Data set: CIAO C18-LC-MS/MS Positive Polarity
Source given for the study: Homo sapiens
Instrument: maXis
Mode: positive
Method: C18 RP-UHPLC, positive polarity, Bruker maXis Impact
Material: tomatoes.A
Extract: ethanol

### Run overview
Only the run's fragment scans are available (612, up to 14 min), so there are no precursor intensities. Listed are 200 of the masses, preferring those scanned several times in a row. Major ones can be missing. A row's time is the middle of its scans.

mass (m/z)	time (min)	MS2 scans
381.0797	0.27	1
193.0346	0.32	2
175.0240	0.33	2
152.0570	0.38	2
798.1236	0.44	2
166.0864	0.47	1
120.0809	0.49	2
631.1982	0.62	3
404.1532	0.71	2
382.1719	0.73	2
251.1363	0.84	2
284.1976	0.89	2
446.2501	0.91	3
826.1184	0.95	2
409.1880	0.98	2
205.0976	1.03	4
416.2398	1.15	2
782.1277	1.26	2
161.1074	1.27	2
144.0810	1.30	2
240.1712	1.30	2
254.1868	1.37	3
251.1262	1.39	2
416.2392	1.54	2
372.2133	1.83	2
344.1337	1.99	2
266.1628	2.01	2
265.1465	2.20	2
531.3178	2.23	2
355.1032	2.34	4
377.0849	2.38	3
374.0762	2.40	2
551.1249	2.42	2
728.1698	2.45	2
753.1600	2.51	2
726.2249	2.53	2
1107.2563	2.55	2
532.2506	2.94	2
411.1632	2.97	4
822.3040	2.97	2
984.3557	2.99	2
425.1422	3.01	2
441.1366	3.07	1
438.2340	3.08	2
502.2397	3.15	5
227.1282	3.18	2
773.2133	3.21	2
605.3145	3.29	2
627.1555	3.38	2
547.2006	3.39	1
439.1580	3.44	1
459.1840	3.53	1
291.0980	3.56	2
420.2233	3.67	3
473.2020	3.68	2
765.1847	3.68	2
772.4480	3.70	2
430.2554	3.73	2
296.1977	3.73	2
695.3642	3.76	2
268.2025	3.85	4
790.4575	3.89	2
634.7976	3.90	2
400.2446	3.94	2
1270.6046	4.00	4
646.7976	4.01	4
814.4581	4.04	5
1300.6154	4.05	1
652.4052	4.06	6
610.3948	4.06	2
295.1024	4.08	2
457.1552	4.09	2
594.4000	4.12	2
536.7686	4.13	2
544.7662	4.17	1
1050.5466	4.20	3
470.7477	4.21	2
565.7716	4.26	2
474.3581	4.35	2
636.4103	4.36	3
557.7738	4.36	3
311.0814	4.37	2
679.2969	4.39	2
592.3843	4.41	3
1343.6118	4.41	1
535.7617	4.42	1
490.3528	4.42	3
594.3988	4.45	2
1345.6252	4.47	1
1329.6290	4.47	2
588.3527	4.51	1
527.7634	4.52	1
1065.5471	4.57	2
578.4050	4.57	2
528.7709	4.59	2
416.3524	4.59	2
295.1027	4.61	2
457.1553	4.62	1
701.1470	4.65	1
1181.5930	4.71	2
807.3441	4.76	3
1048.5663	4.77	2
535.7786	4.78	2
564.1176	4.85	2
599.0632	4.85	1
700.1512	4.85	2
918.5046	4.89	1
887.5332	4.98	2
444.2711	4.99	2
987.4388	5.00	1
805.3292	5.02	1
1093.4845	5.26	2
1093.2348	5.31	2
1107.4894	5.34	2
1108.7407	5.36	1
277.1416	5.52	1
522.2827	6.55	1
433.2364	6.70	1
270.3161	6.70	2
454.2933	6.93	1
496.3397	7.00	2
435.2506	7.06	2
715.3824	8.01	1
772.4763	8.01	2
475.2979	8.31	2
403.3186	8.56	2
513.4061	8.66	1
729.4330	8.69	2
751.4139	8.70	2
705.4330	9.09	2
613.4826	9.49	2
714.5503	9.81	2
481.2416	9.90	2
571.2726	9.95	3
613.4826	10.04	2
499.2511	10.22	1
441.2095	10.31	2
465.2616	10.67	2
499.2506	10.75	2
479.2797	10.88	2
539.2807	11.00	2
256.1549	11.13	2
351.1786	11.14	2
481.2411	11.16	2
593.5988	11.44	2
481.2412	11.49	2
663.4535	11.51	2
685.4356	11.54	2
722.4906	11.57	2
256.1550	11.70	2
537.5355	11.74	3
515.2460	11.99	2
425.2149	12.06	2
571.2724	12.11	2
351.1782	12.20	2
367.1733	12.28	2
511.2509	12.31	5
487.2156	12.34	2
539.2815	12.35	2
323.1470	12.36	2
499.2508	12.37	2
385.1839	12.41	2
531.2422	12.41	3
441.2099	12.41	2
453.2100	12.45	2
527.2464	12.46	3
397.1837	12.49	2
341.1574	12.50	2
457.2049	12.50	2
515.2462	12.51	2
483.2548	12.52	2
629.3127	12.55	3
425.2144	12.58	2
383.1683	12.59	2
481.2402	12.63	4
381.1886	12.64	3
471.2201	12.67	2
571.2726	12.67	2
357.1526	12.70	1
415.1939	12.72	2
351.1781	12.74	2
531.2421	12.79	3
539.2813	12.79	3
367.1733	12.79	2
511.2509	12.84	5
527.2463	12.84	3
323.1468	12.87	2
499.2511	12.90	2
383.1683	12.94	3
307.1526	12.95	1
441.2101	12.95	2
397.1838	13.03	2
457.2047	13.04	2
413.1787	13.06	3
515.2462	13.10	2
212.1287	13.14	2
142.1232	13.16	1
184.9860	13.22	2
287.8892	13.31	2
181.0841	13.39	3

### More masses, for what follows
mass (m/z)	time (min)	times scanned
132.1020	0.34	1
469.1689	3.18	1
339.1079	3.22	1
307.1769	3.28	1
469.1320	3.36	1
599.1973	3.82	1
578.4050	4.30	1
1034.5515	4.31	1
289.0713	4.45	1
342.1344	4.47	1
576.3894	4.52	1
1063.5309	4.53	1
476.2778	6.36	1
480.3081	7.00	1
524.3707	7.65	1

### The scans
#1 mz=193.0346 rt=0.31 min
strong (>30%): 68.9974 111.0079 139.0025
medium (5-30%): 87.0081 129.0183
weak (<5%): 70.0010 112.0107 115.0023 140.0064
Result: [M+H]+ of Citric acid (C6H8O7); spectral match. O=C(O)CC(O)(CC(=O)O)C(=O)O.
Peaks: 68.9974 = C3HO2+ loss of C3H8O5; 87.0081 = C3H3O3+ loss of C3H6O4; 111.0079 = C5H3O3+; 115.0023 = C4H3O4+ loss of C2H6O3; 129.0183 = C5H5O4+ loss of CH2O2 + H2O

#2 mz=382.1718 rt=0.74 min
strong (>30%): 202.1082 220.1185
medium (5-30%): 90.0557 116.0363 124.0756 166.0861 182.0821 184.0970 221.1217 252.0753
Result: Tentatively CC(C)(COC1OC(CO)C(O)C(O)C1O)C(O)C(=O)NCCC(=O)O or a related isomer (C15H27NO10, [M+H]+). (p = 0.56).
Structure candidates for C15H27NO10 [M+H]+, most likely first: CC(C)(COC1OC(CO)C(O)C(O)C1O)C(O)C(=O)NCCC(=O)O (0.24); not listed (0.76)
Peaks: 90.0557 = C3H8NO2+; 124.0756 = C7H10NO+; 166.0861 = C9H12NO2+; 182.0821 = C9H12NO3+; 184.0970 = C9H14NO3+ loss of C6H14O7; 202.1082 = C9H16NO4+ loss of C6H12O6; 220.1185 = C9H18NO5+ loss of C6H10O5

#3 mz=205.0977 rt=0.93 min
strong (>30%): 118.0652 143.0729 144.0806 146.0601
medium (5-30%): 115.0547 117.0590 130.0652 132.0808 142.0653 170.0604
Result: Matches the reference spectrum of Tryptophan. Formula C11H12N2O2, ion [M+H]+, structure NC(Cc1c[nH]c2ccccc12)C(=O)O.
Peaks: 115.0547 = C9H7+ loss of C2H6N2O2; 118.0652 = C8H8N+ (piece *c1c[nH]c2ccccc12); 130.0652 = C9H8N+ indolylmethyl (quinolinium); 132.0808 = C9H10N+ (piece *Cc1c[nH]c2ccccc12); 142.0653 = C10H8N+ loss of CH5NO2; 143.0729 = C10H9N+•; 144.0806 = C10H10N+ loss of CH3NO2; 146.0601 = C9H8NO+ loss of C2H5NO; 170.0604 = C11H8NO+ loss of H2O + NH3

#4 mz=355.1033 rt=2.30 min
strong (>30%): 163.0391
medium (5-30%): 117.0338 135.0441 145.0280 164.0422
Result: [M+H]+, C16H18O9, c1c(C=CC(=O)OC2CC(O)(C(=O)O)CC(O)C2O)ccc(O)c1O, Chlorogenic Acid [level 2] The spectrum does not separate it from Cryptochlorogenic acid (O=C(C=Cc1ccc(O)c(O)c1)OC1C(O)CC(O)(C(=O)O)CC1O).
Peaks: 117.0338 = C8H5O+; 135.0441 = C8H7O2+; 145.0280 = C9H5O2+; 163.0391 = C9H7O3+ loss of C7H12O6

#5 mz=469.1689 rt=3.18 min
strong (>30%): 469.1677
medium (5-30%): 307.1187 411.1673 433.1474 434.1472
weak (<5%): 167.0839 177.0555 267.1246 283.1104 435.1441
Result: Tentatively COc1cc(C=CCO)cc(OC)c1OC(CO)COC1OC(CO)C(O)C(O)C1O or a related isomer (C20H30O11, [M+Na]+). (p = 0.56). Class: Organooxygen compounds. This scan alone may not settle the call.
Peaks: 177.0555 = C10H9O3+; 307.1187 = C16H19O6+; 469.1677 = precursor

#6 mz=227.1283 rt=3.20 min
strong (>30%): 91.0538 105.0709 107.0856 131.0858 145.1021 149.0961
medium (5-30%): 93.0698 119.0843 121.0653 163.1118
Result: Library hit: 12-hydroxyjasmonic acid; C12H18O4; [M+H]+; O=C(O)CC1CCC(=O)C1CC=CCCO.
Peaks: 91.0538 = C7H7+ loss of C5H12O4; 93.0698 = C7H9+ loss of C5H10O4; 105.0709 = C8H9+ loss of C4H10O4; 107.0856 = C8H11+ loss of C4H8O4; 121.0653 = C8H9O+ loss of C4H10O3; 131.0858 = C10H11+; 145.1021 = C11H13+; 149.0961 = C10H13O+ loss of C2H6O3; 163.1118 = C11H15O+ loss of CH2O2 + H2O

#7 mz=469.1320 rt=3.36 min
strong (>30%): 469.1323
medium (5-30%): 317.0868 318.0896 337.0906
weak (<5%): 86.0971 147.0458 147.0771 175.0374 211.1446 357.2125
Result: Likely Gaultherin, COC(=O)c1ccccc1OC1OC(COC2OCC(O)C(O)C2O)C(O)C(O)C1O or a close isomer (C19H26O12, [M+Na]+). (p = 0.71).
Peaks: 175.0374 = C8H8NaO3+; 317.0868 = C13H17O9+ loss of C6H9NaO3; 337.0906 = C14H18NaO8+ loss of C5H8O4; 469.1323 = precursor

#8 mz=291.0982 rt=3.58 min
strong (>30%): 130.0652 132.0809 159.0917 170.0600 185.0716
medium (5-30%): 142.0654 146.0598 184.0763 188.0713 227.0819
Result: [M+H]+ of C14H14N2O5; best candidate, uncertain: Malonyltryptophan, O=C(O)CC(=O)NC(Cc1c[nH]c2ccccc12)C(=O)O. (p = 0.66).
Structure candidates for C14H14N2O5 [M+H]+, most likely first: Malonyltryptophan, O=C(O)CC(=O)NC(Cc1c[nH]c2ccccc12)C(=O)O (0.66); not listed (0.34)
Peaks: 130.0652 = C9H8N+ loss of C5H7NO5; 132.0809 = C9H10N+ loss of C5H5NO5; 142.0654 = C10H8N+ loss of C4H7NO5; 146.0598 = C9H8NO+ loss of C5H7NO4; 159.0917 = C10H11N2+ loss of C4H4O5; 170.0600 = C11H8NO+ loss of C3H7NO4; 184.0763 = C12H10NO+ loss of C2H5NO4; 185.0716 = C11H9N2O+ loss of C3H6O4; 188.0713 = C11H10NO2+ loss of C3H5NO3; 227.0819 = C13H11N2O2+ loss of CH2O2 + H2O

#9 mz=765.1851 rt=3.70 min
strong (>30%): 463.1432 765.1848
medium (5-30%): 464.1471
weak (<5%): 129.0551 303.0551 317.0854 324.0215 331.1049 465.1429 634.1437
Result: [M+Na]+ of C32H38O20: quercetin 3-(2G-xylosylrutinoside), CC1OC(OCC2OC(Oc3c(-c4ccc(O)c(O)c4)oc4cc(O)cc(O)c4c3=O)C(OC3OCC(O)C(O)C3O)C(O)C2O)C(O)C(O)C1O, or an isomer much like it. (p = 0.96).
Structure candidates for C32H38O20 [M+Na]+, most likely first: quercetin 3-(2G-xylosylrutinoside), CC1OC(OCC2OC(Oc3c(-c4ccc(O)c(O)c4)oc4cc(O)cc(O)c4c3=O)C(OC3OCC(O)C(O)C3O)C(O)C2O)C(O)C(O)C1O (0.08); CC1OC(OCC2OC(Oc3c(-c4ccc(O)c(O)c4)oc4cc(O)cc(O)c4c3=O)C(OC3OCC(O)(CO)C3O)C(O)C2O)C(O)C(O)C1O (0.07); Helicianeoide B, CC1OC(Oc2c(-c3ccc(O)c(O)c3)oc3cc(O)cc(O)c3c2=O)C(OC2OC(COC3OCC(O)C(O)C3O)C(O)C(O)C2O)C(O)C1O (0.04); CC1OC(OCC2OC(Oc3c(-c4ccc(O)c(O)c4)oc4cc(O)cc(O)c4c3=O)C(O)C(OC3OCC(O)C(O)C3O)C2O)C(O)C(O)C1O (0.03); not listed (0.78)
Peaks: 129.0551 = C6H9O3+; 317.0854 = C11H18NaO9+; 765.1848 = precursor

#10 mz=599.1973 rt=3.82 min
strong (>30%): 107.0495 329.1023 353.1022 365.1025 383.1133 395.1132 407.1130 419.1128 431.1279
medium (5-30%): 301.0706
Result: Likely Phloretin + C-Hex, C-Hex, O=C(CCc1ccc(O)cc1)c1c(O)c(C2OC(CO)C(O)C(O)C2O)c(O)c(C2OC(CO)C(O)C(O)C2O)c1O (C27H34O15, [M+H]+). (p = 0.76).
Structure candidates for C27H34O15 [M+H]+, most likely first: Phloretin + C-Hex, C-Hex, O=C(CCc1ccc(O)cc1)c1c(O)c(C2OC(CO)C(O)C(O)C2O)c(O)c(C2OC(CO)C(O)C(O)C2O)c1O (0.76); O=C(CCc1cc(C2OC(CO)C(O)C(O)C2O)c(O)c(C2OC(CO)C(O)C(O)C2O)c1)c1c(O)cc(O)cc1O (0.04); not listed (0.20)
Peaks: 107.0495 = C7H7O+ hydroxybenzyl; 301.0706 = C16H13O6+; 329.1023 = C18H17O6+; 419.1128 = C24H19O7+

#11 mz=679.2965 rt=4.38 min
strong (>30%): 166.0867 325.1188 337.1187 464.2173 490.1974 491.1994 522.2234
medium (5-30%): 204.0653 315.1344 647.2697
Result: [M+H]+ of C35H42N4O10; best candidate, uncertain: Hv-NCC-1, COC(=O)C1C(=O)c2c([nH]c(Cc3[nH]c(C=O)c(C)c3CCO)c2C)C1c1[nH]c(CC2NC(=O)C(C(O)CO)=C2C)c(C)c1CCC(=O)O. (p = 0.69).
Structure candidates for C35H42N4O10 [M+H]+, most likely first: Hv-NCC-1, COC(=O)C1C(=O)c2c([nH]c(Cc3[nH]c(C=O)c(C)c3CCO)c2C)C1c1[nH]c(CC2NC(=O)C(C(O)CO)=C2C)c(C)c1CCC(=O)O (0.69); not listed (0.31)
Peaks: 166.0867 = C9H12NO2+; 204.0653 = C11H10NO3+; 315.1344 = C17H19N2O4+; 325.1188 = C18H17N2O4+; 337.1187 = C19H17N2O4+; 464.2173 = C26H30N3O5+; 490.1974 = C27H28N3O6+ loss of C8H15NO4; 522.2234 = C28H32N3O7+ loss of C7H11NO3; 647.2697 = C34H39N4O9+ loss of CH4O

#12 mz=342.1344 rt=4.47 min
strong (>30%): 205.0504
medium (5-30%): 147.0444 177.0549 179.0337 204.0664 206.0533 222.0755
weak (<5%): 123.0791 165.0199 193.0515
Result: Likely O=C1CC(c2ccc(O)cc2)Oc2cc(O)c(C3CCCN3)c(O)c21 (C19H19NO5, [M+H]+). (p = 0.76).
Structure candidates for C19H19NO5 [M+H]+, most likely first: O=C1CC(c2ccc(O)cc2)Oc2cc(O)c(C3CCCN3)c(O)c21 (0.76); not listed (0.24)
Peaks: 147.0444 = C9H7O2+ loss of C10H13NO3; 177.0549 = C10H9O3+ loss of C9H11NO2; 179.0337 = C9H7O4+ loss of C10H13NO; 204.0664 = C11H10NO3+ loss of C8H10O2; 205.0504 = C11H9O4+ loss of C8H11NO; 222.0755 = C11H12NO4+ loss of C8H8O

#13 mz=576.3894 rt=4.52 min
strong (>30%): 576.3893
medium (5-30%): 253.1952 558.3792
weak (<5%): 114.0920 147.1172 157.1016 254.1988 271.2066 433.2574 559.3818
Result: Tentatively 3beta-{O-glucopyranosyloxy}-22alphaN-spirosol-5-ene, CC1CCC2(NC1)OC1CC3C4CC=C5CC(OC6OC(CO)C(O)C(O)C6O)CCC5(C)C4CCC3(C)C1C2C or a related isomer (C33H53NO7, [M+H]+). (p = 0.56).
Peaks: 114.0920 = C6H12NO+; 147.1172 = C11H15+; 157.1016 = C12H13+; 253.1952 = C19H25+; 271.2066 = C19H27O+; 433.2574 = C25H37O6+ loss of C8H17NO; 558.3792 = C33H52NO6+ loss of H2O; 576.3893 = precursor

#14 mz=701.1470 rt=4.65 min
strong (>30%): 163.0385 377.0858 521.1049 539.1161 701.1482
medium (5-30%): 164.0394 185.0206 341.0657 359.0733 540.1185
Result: [M+Na]+ of C34H30O15; best candidate, uncertain: 3,4,5-tricaffeoylquinic acid, O=C(C=Cc1ccc(O)c(O)c1)OC1CC(O)(C(=O)O)CC(OC(=O)C=Cc2ccc(O)c(O)c2)C1OC(=O)C=Cc1ccc(O)c(O)c1. (p = 0.51).
Structure candidates for C34H30O15 [M+Na]+, most likely first: 3,4,5-tricaffeoylquinic acid, O=C(C=Cc1ccc(O)c(O)c1)OC1CC(O)(C(=O)O)CC(OC(=O)C=Cc2ccc(O)c(O)c2)C1OC(=O)C=Cc1ccc(O)c(O)c1 (0.51); 1,3,5-Tricaffeoylquinic acid, O=C(C=Cc1ccc(O)c(O)c1)OC1CC(OC(=O)C=Cc2ccc(O)c(O)c2)(C(=O)O)CC(OC(=O)C=Cc2ccc(O)c(O)c2)C1O (0.11); O=C(C=Cc1ccc(O)c(O)c1)OC1CC(OC(=O)C=Cc2ccc(O)c(O)c2)(C(=O)O)CC(O)C1OC(=O)C=Cc1ccc(O)c(O)c1 (0.05); O=C(C=Cc1ccc(O)c(O)c1)OC1CCC(O)(C(=O)O)C(OC(=O)C=Cc2ccc(O)c(O)c2)C1OC(=O)C=Cc1ccc(O)c(O)c1 (0.05); not listed (0.28)
Peaks: 163.0385 = C9H7O3+; 185.0206 = C9H6NaO3+; 341.0657 = C18H13O7+; 359.0733 = C16H16NaO8+; 521.1049 = C25H22NaO11+ loss of C9H8O4; 539.1161 = C25H24NaO12+ loss of C9H6O3; 701.1482 = precursor

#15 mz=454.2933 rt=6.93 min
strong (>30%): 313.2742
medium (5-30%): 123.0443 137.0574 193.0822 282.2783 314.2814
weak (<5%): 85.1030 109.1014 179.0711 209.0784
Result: lysophosphatidylethanolamine; LPE 16:0; C21H44NO7P; [M+H]+.
Peaks: 109.1014 = C8H13+; 123.0443 = C7H7O2+; 179.0711 = C10H11O3+; 282.2783 = C18H36NO+ loss of C3H9O6P; 313.2742 = C19H37O3+ loss of C2H8NO4P

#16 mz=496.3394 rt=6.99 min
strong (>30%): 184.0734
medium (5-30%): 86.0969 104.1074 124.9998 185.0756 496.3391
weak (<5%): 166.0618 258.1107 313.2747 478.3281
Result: LPC 16:0, C24H50NO7P, [M+H]+; lysophosphatidylcholine by its class-specific fragments. Branching and the place of the chain on the backbone are not determined.
Peaks: 86.0969 = C5H12N+; 104.1074 = C5H14NO+; 124.9998 = C2H6O4P+; 184.0734 = C5H15NO4P+; 313.2747 = C19H37O3+ loss of C5H14NO4P; 478.3281 = C24H49NO6P+ loss of H2O; 496.3391 = precursor

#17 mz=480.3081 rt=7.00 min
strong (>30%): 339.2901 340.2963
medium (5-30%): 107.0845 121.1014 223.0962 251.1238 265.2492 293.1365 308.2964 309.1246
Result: Fragments are those of a lysophosphatidylethanolamine. Mass fits LPE 18:1, C23H46NO7P, as [M+H]+.
Peaks: 121.1014 = C9H13+; 223.0962 = C12H15O4+; 308.2964 = C20H38NO+ loss of C3H9O6P; 339.2901 = C21H39O3+ loss of C2H8NO4P

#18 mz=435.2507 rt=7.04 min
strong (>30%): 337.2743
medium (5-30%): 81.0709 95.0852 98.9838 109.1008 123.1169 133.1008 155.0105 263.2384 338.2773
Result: A weak lead: LPA 18:2, C21H39O7P, [M+H]+. (p = 0.57).
Peaks: 81.0709 = C6H9+; 95.0852 = C7H11+; 98.9838 = H4O4P+; 109.1008 = C8H13+; 123.1169 = C9H15+; 133.1008 = C10H13+; 155.0105 = C3H8O5P+; 263.2384 = C18H31O+ loss of C3H9O6P; 337.2743 = C21H37O3+ loss of H3PO4

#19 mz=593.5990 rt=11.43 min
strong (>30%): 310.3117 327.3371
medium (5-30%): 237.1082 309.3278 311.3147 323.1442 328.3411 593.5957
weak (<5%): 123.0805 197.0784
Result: Likely CCCCCCCCCCCCCCCCCC(=O)NCCNC(=O)CCCCCCCCCCCCCCCCC or a close isomer (C38H76N2O2, [M+H]+). (p = 0.72). Class: Fatty Acyls.
Peaks: 123.0805 = C8H11O+; 309.3278 = C20H41N2+; 310.3117 = C20H40NO+; 327.3371 = C20H43N2O+; 593.5957 = precursor

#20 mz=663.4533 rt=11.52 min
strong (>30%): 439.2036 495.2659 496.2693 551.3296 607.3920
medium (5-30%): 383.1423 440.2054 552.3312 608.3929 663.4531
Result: C42H63O4P, seen as [M+H]+. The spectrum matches Tris(2,4-di-tert-butylphenyl)phosphate, CC(C)(C)c1ccc(OP(=O)(Oc2ccc(C(C)(C)C)cc2C(C)(C)C)Oc2ccc(C(C)(C)C)cc2C(C)(C)C)c(C(C)(C)C)c1 (MSI level 2).
Peaks: 383.1423 = C22H24O4P+; 439.2036 = C26H32O4P+; 495.2659 = C30H40O4P+ loss of C12H24; 551.3296 = C34H48O4P+ loss of C8H16; 607.3920 = C38H56O4P+ loss of C4H8; 663.4531 = precursor

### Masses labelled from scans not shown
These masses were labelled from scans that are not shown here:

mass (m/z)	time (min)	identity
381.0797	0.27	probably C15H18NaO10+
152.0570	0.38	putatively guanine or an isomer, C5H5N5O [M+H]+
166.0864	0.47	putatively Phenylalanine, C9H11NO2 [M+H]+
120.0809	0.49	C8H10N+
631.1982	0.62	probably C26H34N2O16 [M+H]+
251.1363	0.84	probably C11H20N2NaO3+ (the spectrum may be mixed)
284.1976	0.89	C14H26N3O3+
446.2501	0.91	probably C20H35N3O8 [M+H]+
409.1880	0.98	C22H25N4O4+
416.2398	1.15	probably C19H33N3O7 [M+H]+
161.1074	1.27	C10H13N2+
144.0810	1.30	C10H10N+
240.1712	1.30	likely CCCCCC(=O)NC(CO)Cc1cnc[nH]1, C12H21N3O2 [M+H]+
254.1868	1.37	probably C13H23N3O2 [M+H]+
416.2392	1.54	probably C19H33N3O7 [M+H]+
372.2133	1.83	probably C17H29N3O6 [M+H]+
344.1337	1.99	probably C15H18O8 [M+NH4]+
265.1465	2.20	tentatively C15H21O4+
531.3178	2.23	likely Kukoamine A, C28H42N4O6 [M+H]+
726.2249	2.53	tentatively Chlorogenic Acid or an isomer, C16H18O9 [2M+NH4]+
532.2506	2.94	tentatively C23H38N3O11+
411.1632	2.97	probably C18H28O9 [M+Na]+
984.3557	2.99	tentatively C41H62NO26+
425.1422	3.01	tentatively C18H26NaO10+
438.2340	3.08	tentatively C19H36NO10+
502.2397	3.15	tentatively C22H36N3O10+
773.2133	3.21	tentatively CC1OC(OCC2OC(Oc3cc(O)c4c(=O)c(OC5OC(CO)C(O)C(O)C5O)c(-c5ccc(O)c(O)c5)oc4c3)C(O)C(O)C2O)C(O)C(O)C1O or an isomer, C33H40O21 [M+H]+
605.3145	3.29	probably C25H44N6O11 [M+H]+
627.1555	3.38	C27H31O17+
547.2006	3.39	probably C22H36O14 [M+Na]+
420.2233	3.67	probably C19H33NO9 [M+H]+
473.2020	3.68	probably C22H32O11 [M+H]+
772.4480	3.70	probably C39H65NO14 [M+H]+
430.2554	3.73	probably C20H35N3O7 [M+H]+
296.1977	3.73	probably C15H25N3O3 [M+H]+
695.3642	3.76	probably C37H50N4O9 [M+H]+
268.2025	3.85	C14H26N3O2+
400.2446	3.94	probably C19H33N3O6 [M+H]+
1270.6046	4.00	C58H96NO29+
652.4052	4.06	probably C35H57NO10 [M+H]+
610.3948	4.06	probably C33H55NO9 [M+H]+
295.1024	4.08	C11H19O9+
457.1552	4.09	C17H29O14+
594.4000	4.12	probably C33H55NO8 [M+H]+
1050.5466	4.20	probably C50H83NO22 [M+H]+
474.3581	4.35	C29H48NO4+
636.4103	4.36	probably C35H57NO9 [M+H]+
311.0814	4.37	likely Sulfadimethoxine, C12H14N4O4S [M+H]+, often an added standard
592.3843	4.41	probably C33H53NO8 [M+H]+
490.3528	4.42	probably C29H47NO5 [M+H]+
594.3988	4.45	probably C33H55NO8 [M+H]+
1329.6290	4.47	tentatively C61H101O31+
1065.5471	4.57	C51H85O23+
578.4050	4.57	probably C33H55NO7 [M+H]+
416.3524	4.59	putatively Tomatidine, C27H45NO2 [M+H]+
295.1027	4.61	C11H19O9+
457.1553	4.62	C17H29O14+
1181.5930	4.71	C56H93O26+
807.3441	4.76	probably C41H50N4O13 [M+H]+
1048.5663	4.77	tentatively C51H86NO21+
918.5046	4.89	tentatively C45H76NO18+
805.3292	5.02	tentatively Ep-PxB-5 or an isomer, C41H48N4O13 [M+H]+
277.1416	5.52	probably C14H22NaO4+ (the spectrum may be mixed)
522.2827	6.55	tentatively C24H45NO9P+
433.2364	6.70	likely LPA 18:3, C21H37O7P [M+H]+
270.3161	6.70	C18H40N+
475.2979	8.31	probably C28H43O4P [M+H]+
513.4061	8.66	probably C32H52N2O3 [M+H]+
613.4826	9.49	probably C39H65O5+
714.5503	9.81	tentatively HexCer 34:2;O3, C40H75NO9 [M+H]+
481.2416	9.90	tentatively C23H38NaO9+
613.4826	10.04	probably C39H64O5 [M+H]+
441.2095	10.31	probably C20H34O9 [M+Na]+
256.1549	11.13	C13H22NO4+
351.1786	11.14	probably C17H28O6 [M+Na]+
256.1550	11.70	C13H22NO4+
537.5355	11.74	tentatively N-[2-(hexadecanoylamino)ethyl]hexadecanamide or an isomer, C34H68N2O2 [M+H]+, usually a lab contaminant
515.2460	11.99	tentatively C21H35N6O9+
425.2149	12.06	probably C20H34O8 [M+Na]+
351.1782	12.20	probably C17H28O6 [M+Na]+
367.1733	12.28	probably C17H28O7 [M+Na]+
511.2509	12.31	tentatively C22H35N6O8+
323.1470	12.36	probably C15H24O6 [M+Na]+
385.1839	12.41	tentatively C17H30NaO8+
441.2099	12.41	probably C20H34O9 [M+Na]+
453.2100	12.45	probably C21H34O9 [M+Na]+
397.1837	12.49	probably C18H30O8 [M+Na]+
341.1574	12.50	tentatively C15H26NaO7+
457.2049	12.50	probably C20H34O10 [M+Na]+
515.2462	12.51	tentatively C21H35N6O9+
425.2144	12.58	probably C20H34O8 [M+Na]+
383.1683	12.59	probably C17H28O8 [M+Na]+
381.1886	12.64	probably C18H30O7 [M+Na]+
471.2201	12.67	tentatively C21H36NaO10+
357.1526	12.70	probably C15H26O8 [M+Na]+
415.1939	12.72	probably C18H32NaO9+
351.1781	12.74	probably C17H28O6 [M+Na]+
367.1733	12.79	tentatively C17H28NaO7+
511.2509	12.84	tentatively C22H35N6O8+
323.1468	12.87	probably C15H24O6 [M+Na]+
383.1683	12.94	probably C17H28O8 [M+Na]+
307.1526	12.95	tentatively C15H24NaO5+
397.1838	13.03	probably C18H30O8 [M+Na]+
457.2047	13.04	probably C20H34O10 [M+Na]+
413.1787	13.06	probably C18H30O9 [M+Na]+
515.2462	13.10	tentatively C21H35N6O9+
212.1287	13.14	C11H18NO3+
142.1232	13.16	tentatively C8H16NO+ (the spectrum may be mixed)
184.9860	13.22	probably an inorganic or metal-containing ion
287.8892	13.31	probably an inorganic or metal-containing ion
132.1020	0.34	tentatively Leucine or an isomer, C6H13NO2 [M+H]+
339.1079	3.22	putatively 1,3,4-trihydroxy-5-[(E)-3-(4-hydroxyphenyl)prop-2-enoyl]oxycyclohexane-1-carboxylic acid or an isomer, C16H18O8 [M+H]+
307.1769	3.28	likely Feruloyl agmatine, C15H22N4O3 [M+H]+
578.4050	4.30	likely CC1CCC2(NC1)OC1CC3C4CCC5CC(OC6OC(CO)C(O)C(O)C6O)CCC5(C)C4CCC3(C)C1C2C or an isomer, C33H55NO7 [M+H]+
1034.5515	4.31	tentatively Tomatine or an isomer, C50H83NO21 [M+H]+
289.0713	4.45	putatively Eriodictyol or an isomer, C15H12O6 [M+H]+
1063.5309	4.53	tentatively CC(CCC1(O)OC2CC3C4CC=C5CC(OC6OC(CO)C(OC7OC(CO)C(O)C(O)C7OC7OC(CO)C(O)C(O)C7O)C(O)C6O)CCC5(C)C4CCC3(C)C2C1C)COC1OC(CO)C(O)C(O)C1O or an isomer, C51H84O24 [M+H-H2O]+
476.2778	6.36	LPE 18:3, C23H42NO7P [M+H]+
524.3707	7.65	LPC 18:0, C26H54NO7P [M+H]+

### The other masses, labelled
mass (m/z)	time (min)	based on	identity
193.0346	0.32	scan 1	putatively Citric acid, C6H8O7 [M+H]+
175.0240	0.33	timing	probably [M+H-H2O]+ of the molecule that gives 193.0346 (putatively Citric acid)
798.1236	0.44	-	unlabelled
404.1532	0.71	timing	probably [M+Na]+ of the molecule that gives 382.1719 (C15H27NO10)
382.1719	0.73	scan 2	tentatively CC(C)(COC1OC(CO)C(O)C(O)C1O)C(O)C(=O)NCCC(=O)O or an isomer, C15H27NO10 [M+H]+
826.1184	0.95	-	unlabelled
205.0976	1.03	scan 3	putatively Tryptophan, C11H12N2O2 [M+H]+
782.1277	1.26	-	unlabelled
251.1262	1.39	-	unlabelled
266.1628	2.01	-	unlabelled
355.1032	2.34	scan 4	putatively Chlorogenic Acid or an isomer, C16H18O9 [M+H]+
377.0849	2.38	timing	probably [M+Na]+ of the molecule that gives 355.1032 (putatively Chlorogenic Acid or an isomer)
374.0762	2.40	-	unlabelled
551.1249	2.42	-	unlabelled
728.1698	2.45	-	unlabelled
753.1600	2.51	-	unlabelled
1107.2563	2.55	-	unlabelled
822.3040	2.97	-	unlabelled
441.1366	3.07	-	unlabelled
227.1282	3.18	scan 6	putatively 12-hydroxyjasmonic acid, C12H18O4 [M+H]+
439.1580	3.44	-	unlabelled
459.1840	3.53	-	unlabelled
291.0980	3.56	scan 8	tentatively Malonyltryptophan, C14H14N2O5 [M+H]+
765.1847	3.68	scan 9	quercetin 3-(2G-xylosylrutinoside) or an isomer, C32H38O20 [M+Na]+
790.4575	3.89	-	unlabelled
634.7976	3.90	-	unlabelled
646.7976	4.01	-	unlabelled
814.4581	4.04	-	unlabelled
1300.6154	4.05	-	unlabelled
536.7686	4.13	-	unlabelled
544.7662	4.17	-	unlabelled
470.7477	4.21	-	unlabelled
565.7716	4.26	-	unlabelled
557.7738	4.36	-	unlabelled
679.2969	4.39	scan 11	tentatively Hv-NCC-1, C35H42N4O10 [M+H]+
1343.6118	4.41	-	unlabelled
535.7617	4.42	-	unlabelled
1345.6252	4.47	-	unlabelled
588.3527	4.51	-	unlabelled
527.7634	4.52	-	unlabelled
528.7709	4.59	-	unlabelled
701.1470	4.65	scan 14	tentatively 3,4,5-tricaffeoylquinic acid, C34H30O15 [M+Na]+
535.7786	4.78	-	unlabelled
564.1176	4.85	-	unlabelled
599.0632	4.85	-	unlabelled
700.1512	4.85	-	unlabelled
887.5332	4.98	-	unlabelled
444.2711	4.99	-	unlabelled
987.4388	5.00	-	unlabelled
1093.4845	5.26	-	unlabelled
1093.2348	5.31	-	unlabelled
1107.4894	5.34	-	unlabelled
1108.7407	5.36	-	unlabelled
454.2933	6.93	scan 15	LPE 16:0, C21H44NO7P [M+H]+
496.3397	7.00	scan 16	LPC 16:0, C24H50NO7P [M+H]+
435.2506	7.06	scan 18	tentatively LPA 18:2, C21H39O7P [M+H]+
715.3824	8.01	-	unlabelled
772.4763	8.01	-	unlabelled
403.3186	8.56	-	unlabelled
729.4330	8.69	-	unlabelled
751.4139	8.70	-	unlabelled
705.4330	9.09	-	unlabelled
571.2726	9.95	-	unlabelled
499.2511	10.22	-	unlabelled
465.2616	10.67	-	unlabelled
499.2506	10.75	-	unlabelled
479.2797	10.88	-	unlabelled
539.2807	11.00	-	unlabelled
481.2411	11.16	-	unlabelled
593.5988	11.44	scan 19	likely CCCCCCCCCCCCCCCCCC(=O)NCCNC(=O)CCCCCCCCCCCCCCCCC or an isomer, C38H76N2O2 [M+H]+, usually a lab contaminant
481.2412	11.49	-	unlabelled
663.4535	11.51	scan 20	putatively Tris(2,4-di-tert-butylphenyl)phosphate, C42H63O4P [M+H]+, usually a lab contaminant
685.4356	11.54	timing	probably [M+Na]+ of the molecule that gives 663.4535 (putatively Tris(2,4-di-tert-butylphenyl)phosphate), usually a lab contaminant
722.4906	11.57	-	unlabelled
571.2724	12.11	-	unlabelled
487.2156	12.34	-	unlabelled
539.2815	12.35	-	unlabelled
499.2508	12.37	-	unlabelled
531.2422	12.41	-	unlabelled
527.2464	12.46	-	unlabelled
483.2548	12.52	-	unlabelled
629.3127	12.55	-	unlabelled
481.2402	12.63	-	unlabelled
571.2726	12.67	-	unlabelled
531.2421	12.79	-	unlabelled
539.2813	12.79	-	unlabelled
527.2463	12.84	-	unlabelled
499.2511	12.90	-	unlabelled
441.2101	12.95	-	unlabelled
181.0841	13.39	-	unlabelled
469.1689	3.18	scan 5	tentatively COc1cc(C=CCO)cc(OC)c1OC(CO)COC1OC(CO)C(O)C(O)C1O or an isomer, C20H30O11 [M+Na]+
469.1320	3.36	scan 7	likely Gaultherin or an isomer, C19H26O12 [M+Na]+
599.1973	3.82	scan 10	likely Phloretin + C-Hex, C-Hex, C27H34O15 [M+H]+
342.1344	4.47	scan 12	likely O=C1CC(c2ccc(O)cc2)Oc2cc(O)c(C3CCCN3)c(O)c21, C19H19NO5 [M+H]+
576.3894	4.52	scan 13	tentatively 3beta-{O-glucopyranosyloxy}-22alphaN-spirosol-5-ene or an isomer, C33H53NO7 [M+H]+
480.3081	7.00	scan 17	LPE 18:1, C23H46NO7P [M+H]+

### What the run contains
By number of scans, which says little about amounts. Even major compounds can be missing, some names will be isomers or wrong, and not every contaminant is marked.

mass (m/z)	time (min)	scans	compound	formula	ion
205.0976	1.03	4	putatively Tryptophan	C11H12N2O2	[M+H]+
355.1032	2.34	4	putatively Chlorogenic Acid or an isomer	C16H18O9	[M+H]+
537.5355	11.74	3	tentatively N-[2-(hexadecanoylamino)ethyl]hexadecanamide or an isomer, usually a lab contaminant	C34H68N2O2	[M+H]+
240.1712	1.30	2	likely CCCCCC(=O)NC(CO)Cc1cnc[nH]1	C12H21N3O2	[M+H]+
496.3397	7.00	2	LPC 16:0	C24H50NO7P	[M+H]+
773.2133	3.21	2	tentatively CC1OC(OCC2OC(Oc3cc(O)c4c(=O)c(OC5OC(CO)C(O)C(O)C5O)c(-c5ccc(O)c(O)c5)oc4c3)C(O)C(O)C2O)C(O)C(O)C1O or an isomer	C33H40O21	[M+H]+
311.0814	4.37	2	likely Sulfadimethoxine, often an added standard	C12H14N4O4S	[M+H]+
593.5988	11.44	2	likely CCCCCCCCCCCCCCCCCC(=O)NCCNC(=O)CCCCCCCCCCCCCCCCC or an isomer, usually a lab contaminant	C38H76N2O2	[M+H]+
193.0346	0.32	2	putatively Citric acid	C6H8O7	[M+H]+
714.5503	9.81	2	tentatively HexCer 34:2;O3	C40H75NO9	[M+H]+
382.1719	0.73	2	tentatively CC(C)(COC1OC(CO)C(O)C(O)C1O)C(O)C(=O)NCCC(=O)O or an isomer	C15H27NO10	[M+H]+
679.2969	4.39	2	tentatively Hv-NCC-1	C35H42N4O10	[M+H]+
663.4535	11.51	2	putatively Tris(2,4-di-tert-butylphenyl)phosphate, usually a lab contaminant	C42H63O4P	[M+H]+
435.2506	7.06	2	tentatively LPA 18:2	C21H39O7P	[M+H]+
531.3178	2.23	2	likely Kukoamine A	C28H42N4O6	[M+H]+
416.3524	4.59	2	putatively Tomatidine	C27H45NO2	[M+H]+
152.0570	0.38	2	putatively guanine or an isomer	C5H5N5O	[M+H]+
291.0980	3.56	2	tentatively Malonyltryptophan	C14H14N2O5	[M+H]+
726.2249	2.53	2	tentatively Chlorogenic Acid or an isomer	C16H18O9	[2M+NH4]+
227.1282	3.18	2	putatively 12-hydroxyjasmonic acid	C12H18O4	[M+H]+
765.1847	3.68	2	quercetin 3-(2G-xylosylrutinoside) or an isomer	C32H38O20	[M+Na]+
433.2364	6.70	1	likely LPA 18:3	C21H37O7P	[M+H]+
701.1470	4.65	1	tentatively 3,4,5-tricaffeoylquinic acid	C34H30O15	[M+Na]+
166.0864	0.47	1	putatively Phenylalanine	C9H11NO2	[M+H]+
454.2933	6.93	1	LPE 16:0	C21H44NO7P	[M+H]+
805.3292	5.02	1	tentatively Ep-PxB-5 or an isomer	C41H48N4O13	[M+H]+
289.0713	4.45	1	putatively Eriodictyol or an isomer	C15H12O6	[M+H]+
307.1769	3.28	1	likely Feruloyl agmatine	C15H22N4O3	[M+H]+
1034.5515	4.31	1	tentatively Tomatine or an isomer	C50H83NO21	[M+H]+
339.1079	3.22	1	putatively 1,3,4-trihydroxy-5-[(E)-3-(4-hydroxyphenyl)prop-2-enoyl]oxycyclohexane-1-carboxylic acid or an isomer	C16H18O8	[M+H]+
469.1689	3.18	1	tentatively COc1cc(C=CCO)cc(OC)c1OC(CO)COC1OC(CO)C(O)C(O)C1O or an isomer	C20H30O11	[M+Na]+
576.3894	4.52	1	tentatively 3beta-{O-glucopyranosyloxy}-22alphaN-spirosol-5-ene or an isomer	C33H53NO7	[M+H]+
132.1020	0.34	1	tentatively Leucine or an isomer	C6H13NO2	[M+H]+
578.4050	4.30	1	likely CC1CCC2(NC1)OC1CC3C4CCC5CC(OC6OC(CO)C(O)C(O)C6O)CCC5(C)C4CCC3(C)C1C2C or an isomer	C33H55NO7	[M+H]+
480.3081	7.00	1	LPE 18:1	C23H46NO7P	[M+H]+
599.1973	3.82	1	likely Phloretin + C-Hex, C-Hex	C27H34O15	[M+H]+
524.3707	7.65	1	LPC 18:0	C26H54NO7P	[M+H]+
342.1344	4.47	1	likely O=C1CC(c2ccc(O)cc2)Oc2cc(O)c(C3CCCN3)c(O)c21	C19H19NO5	[M+H]+
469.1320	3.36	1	likely Gaultherin or an isomer	C19H26O12	[M+Na]+
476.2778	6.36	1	LPE 18:3	C23H42NO7P	[M+H]+
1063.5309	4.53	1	tentatively CC(CCC1(O)OC2CC3C4CC=C5CC(OC6OC(CO)C(OC7OC(CO)C(O)C(O)C7OC7OC(CO)C(O)C(O)C7O)C(O)C6O)CCC5(C)C4CCC3(C)C2C1C)COC1OC(CO)C(O)C(O)C1O or an isomer	C51H84O24	[M+H-H2O]+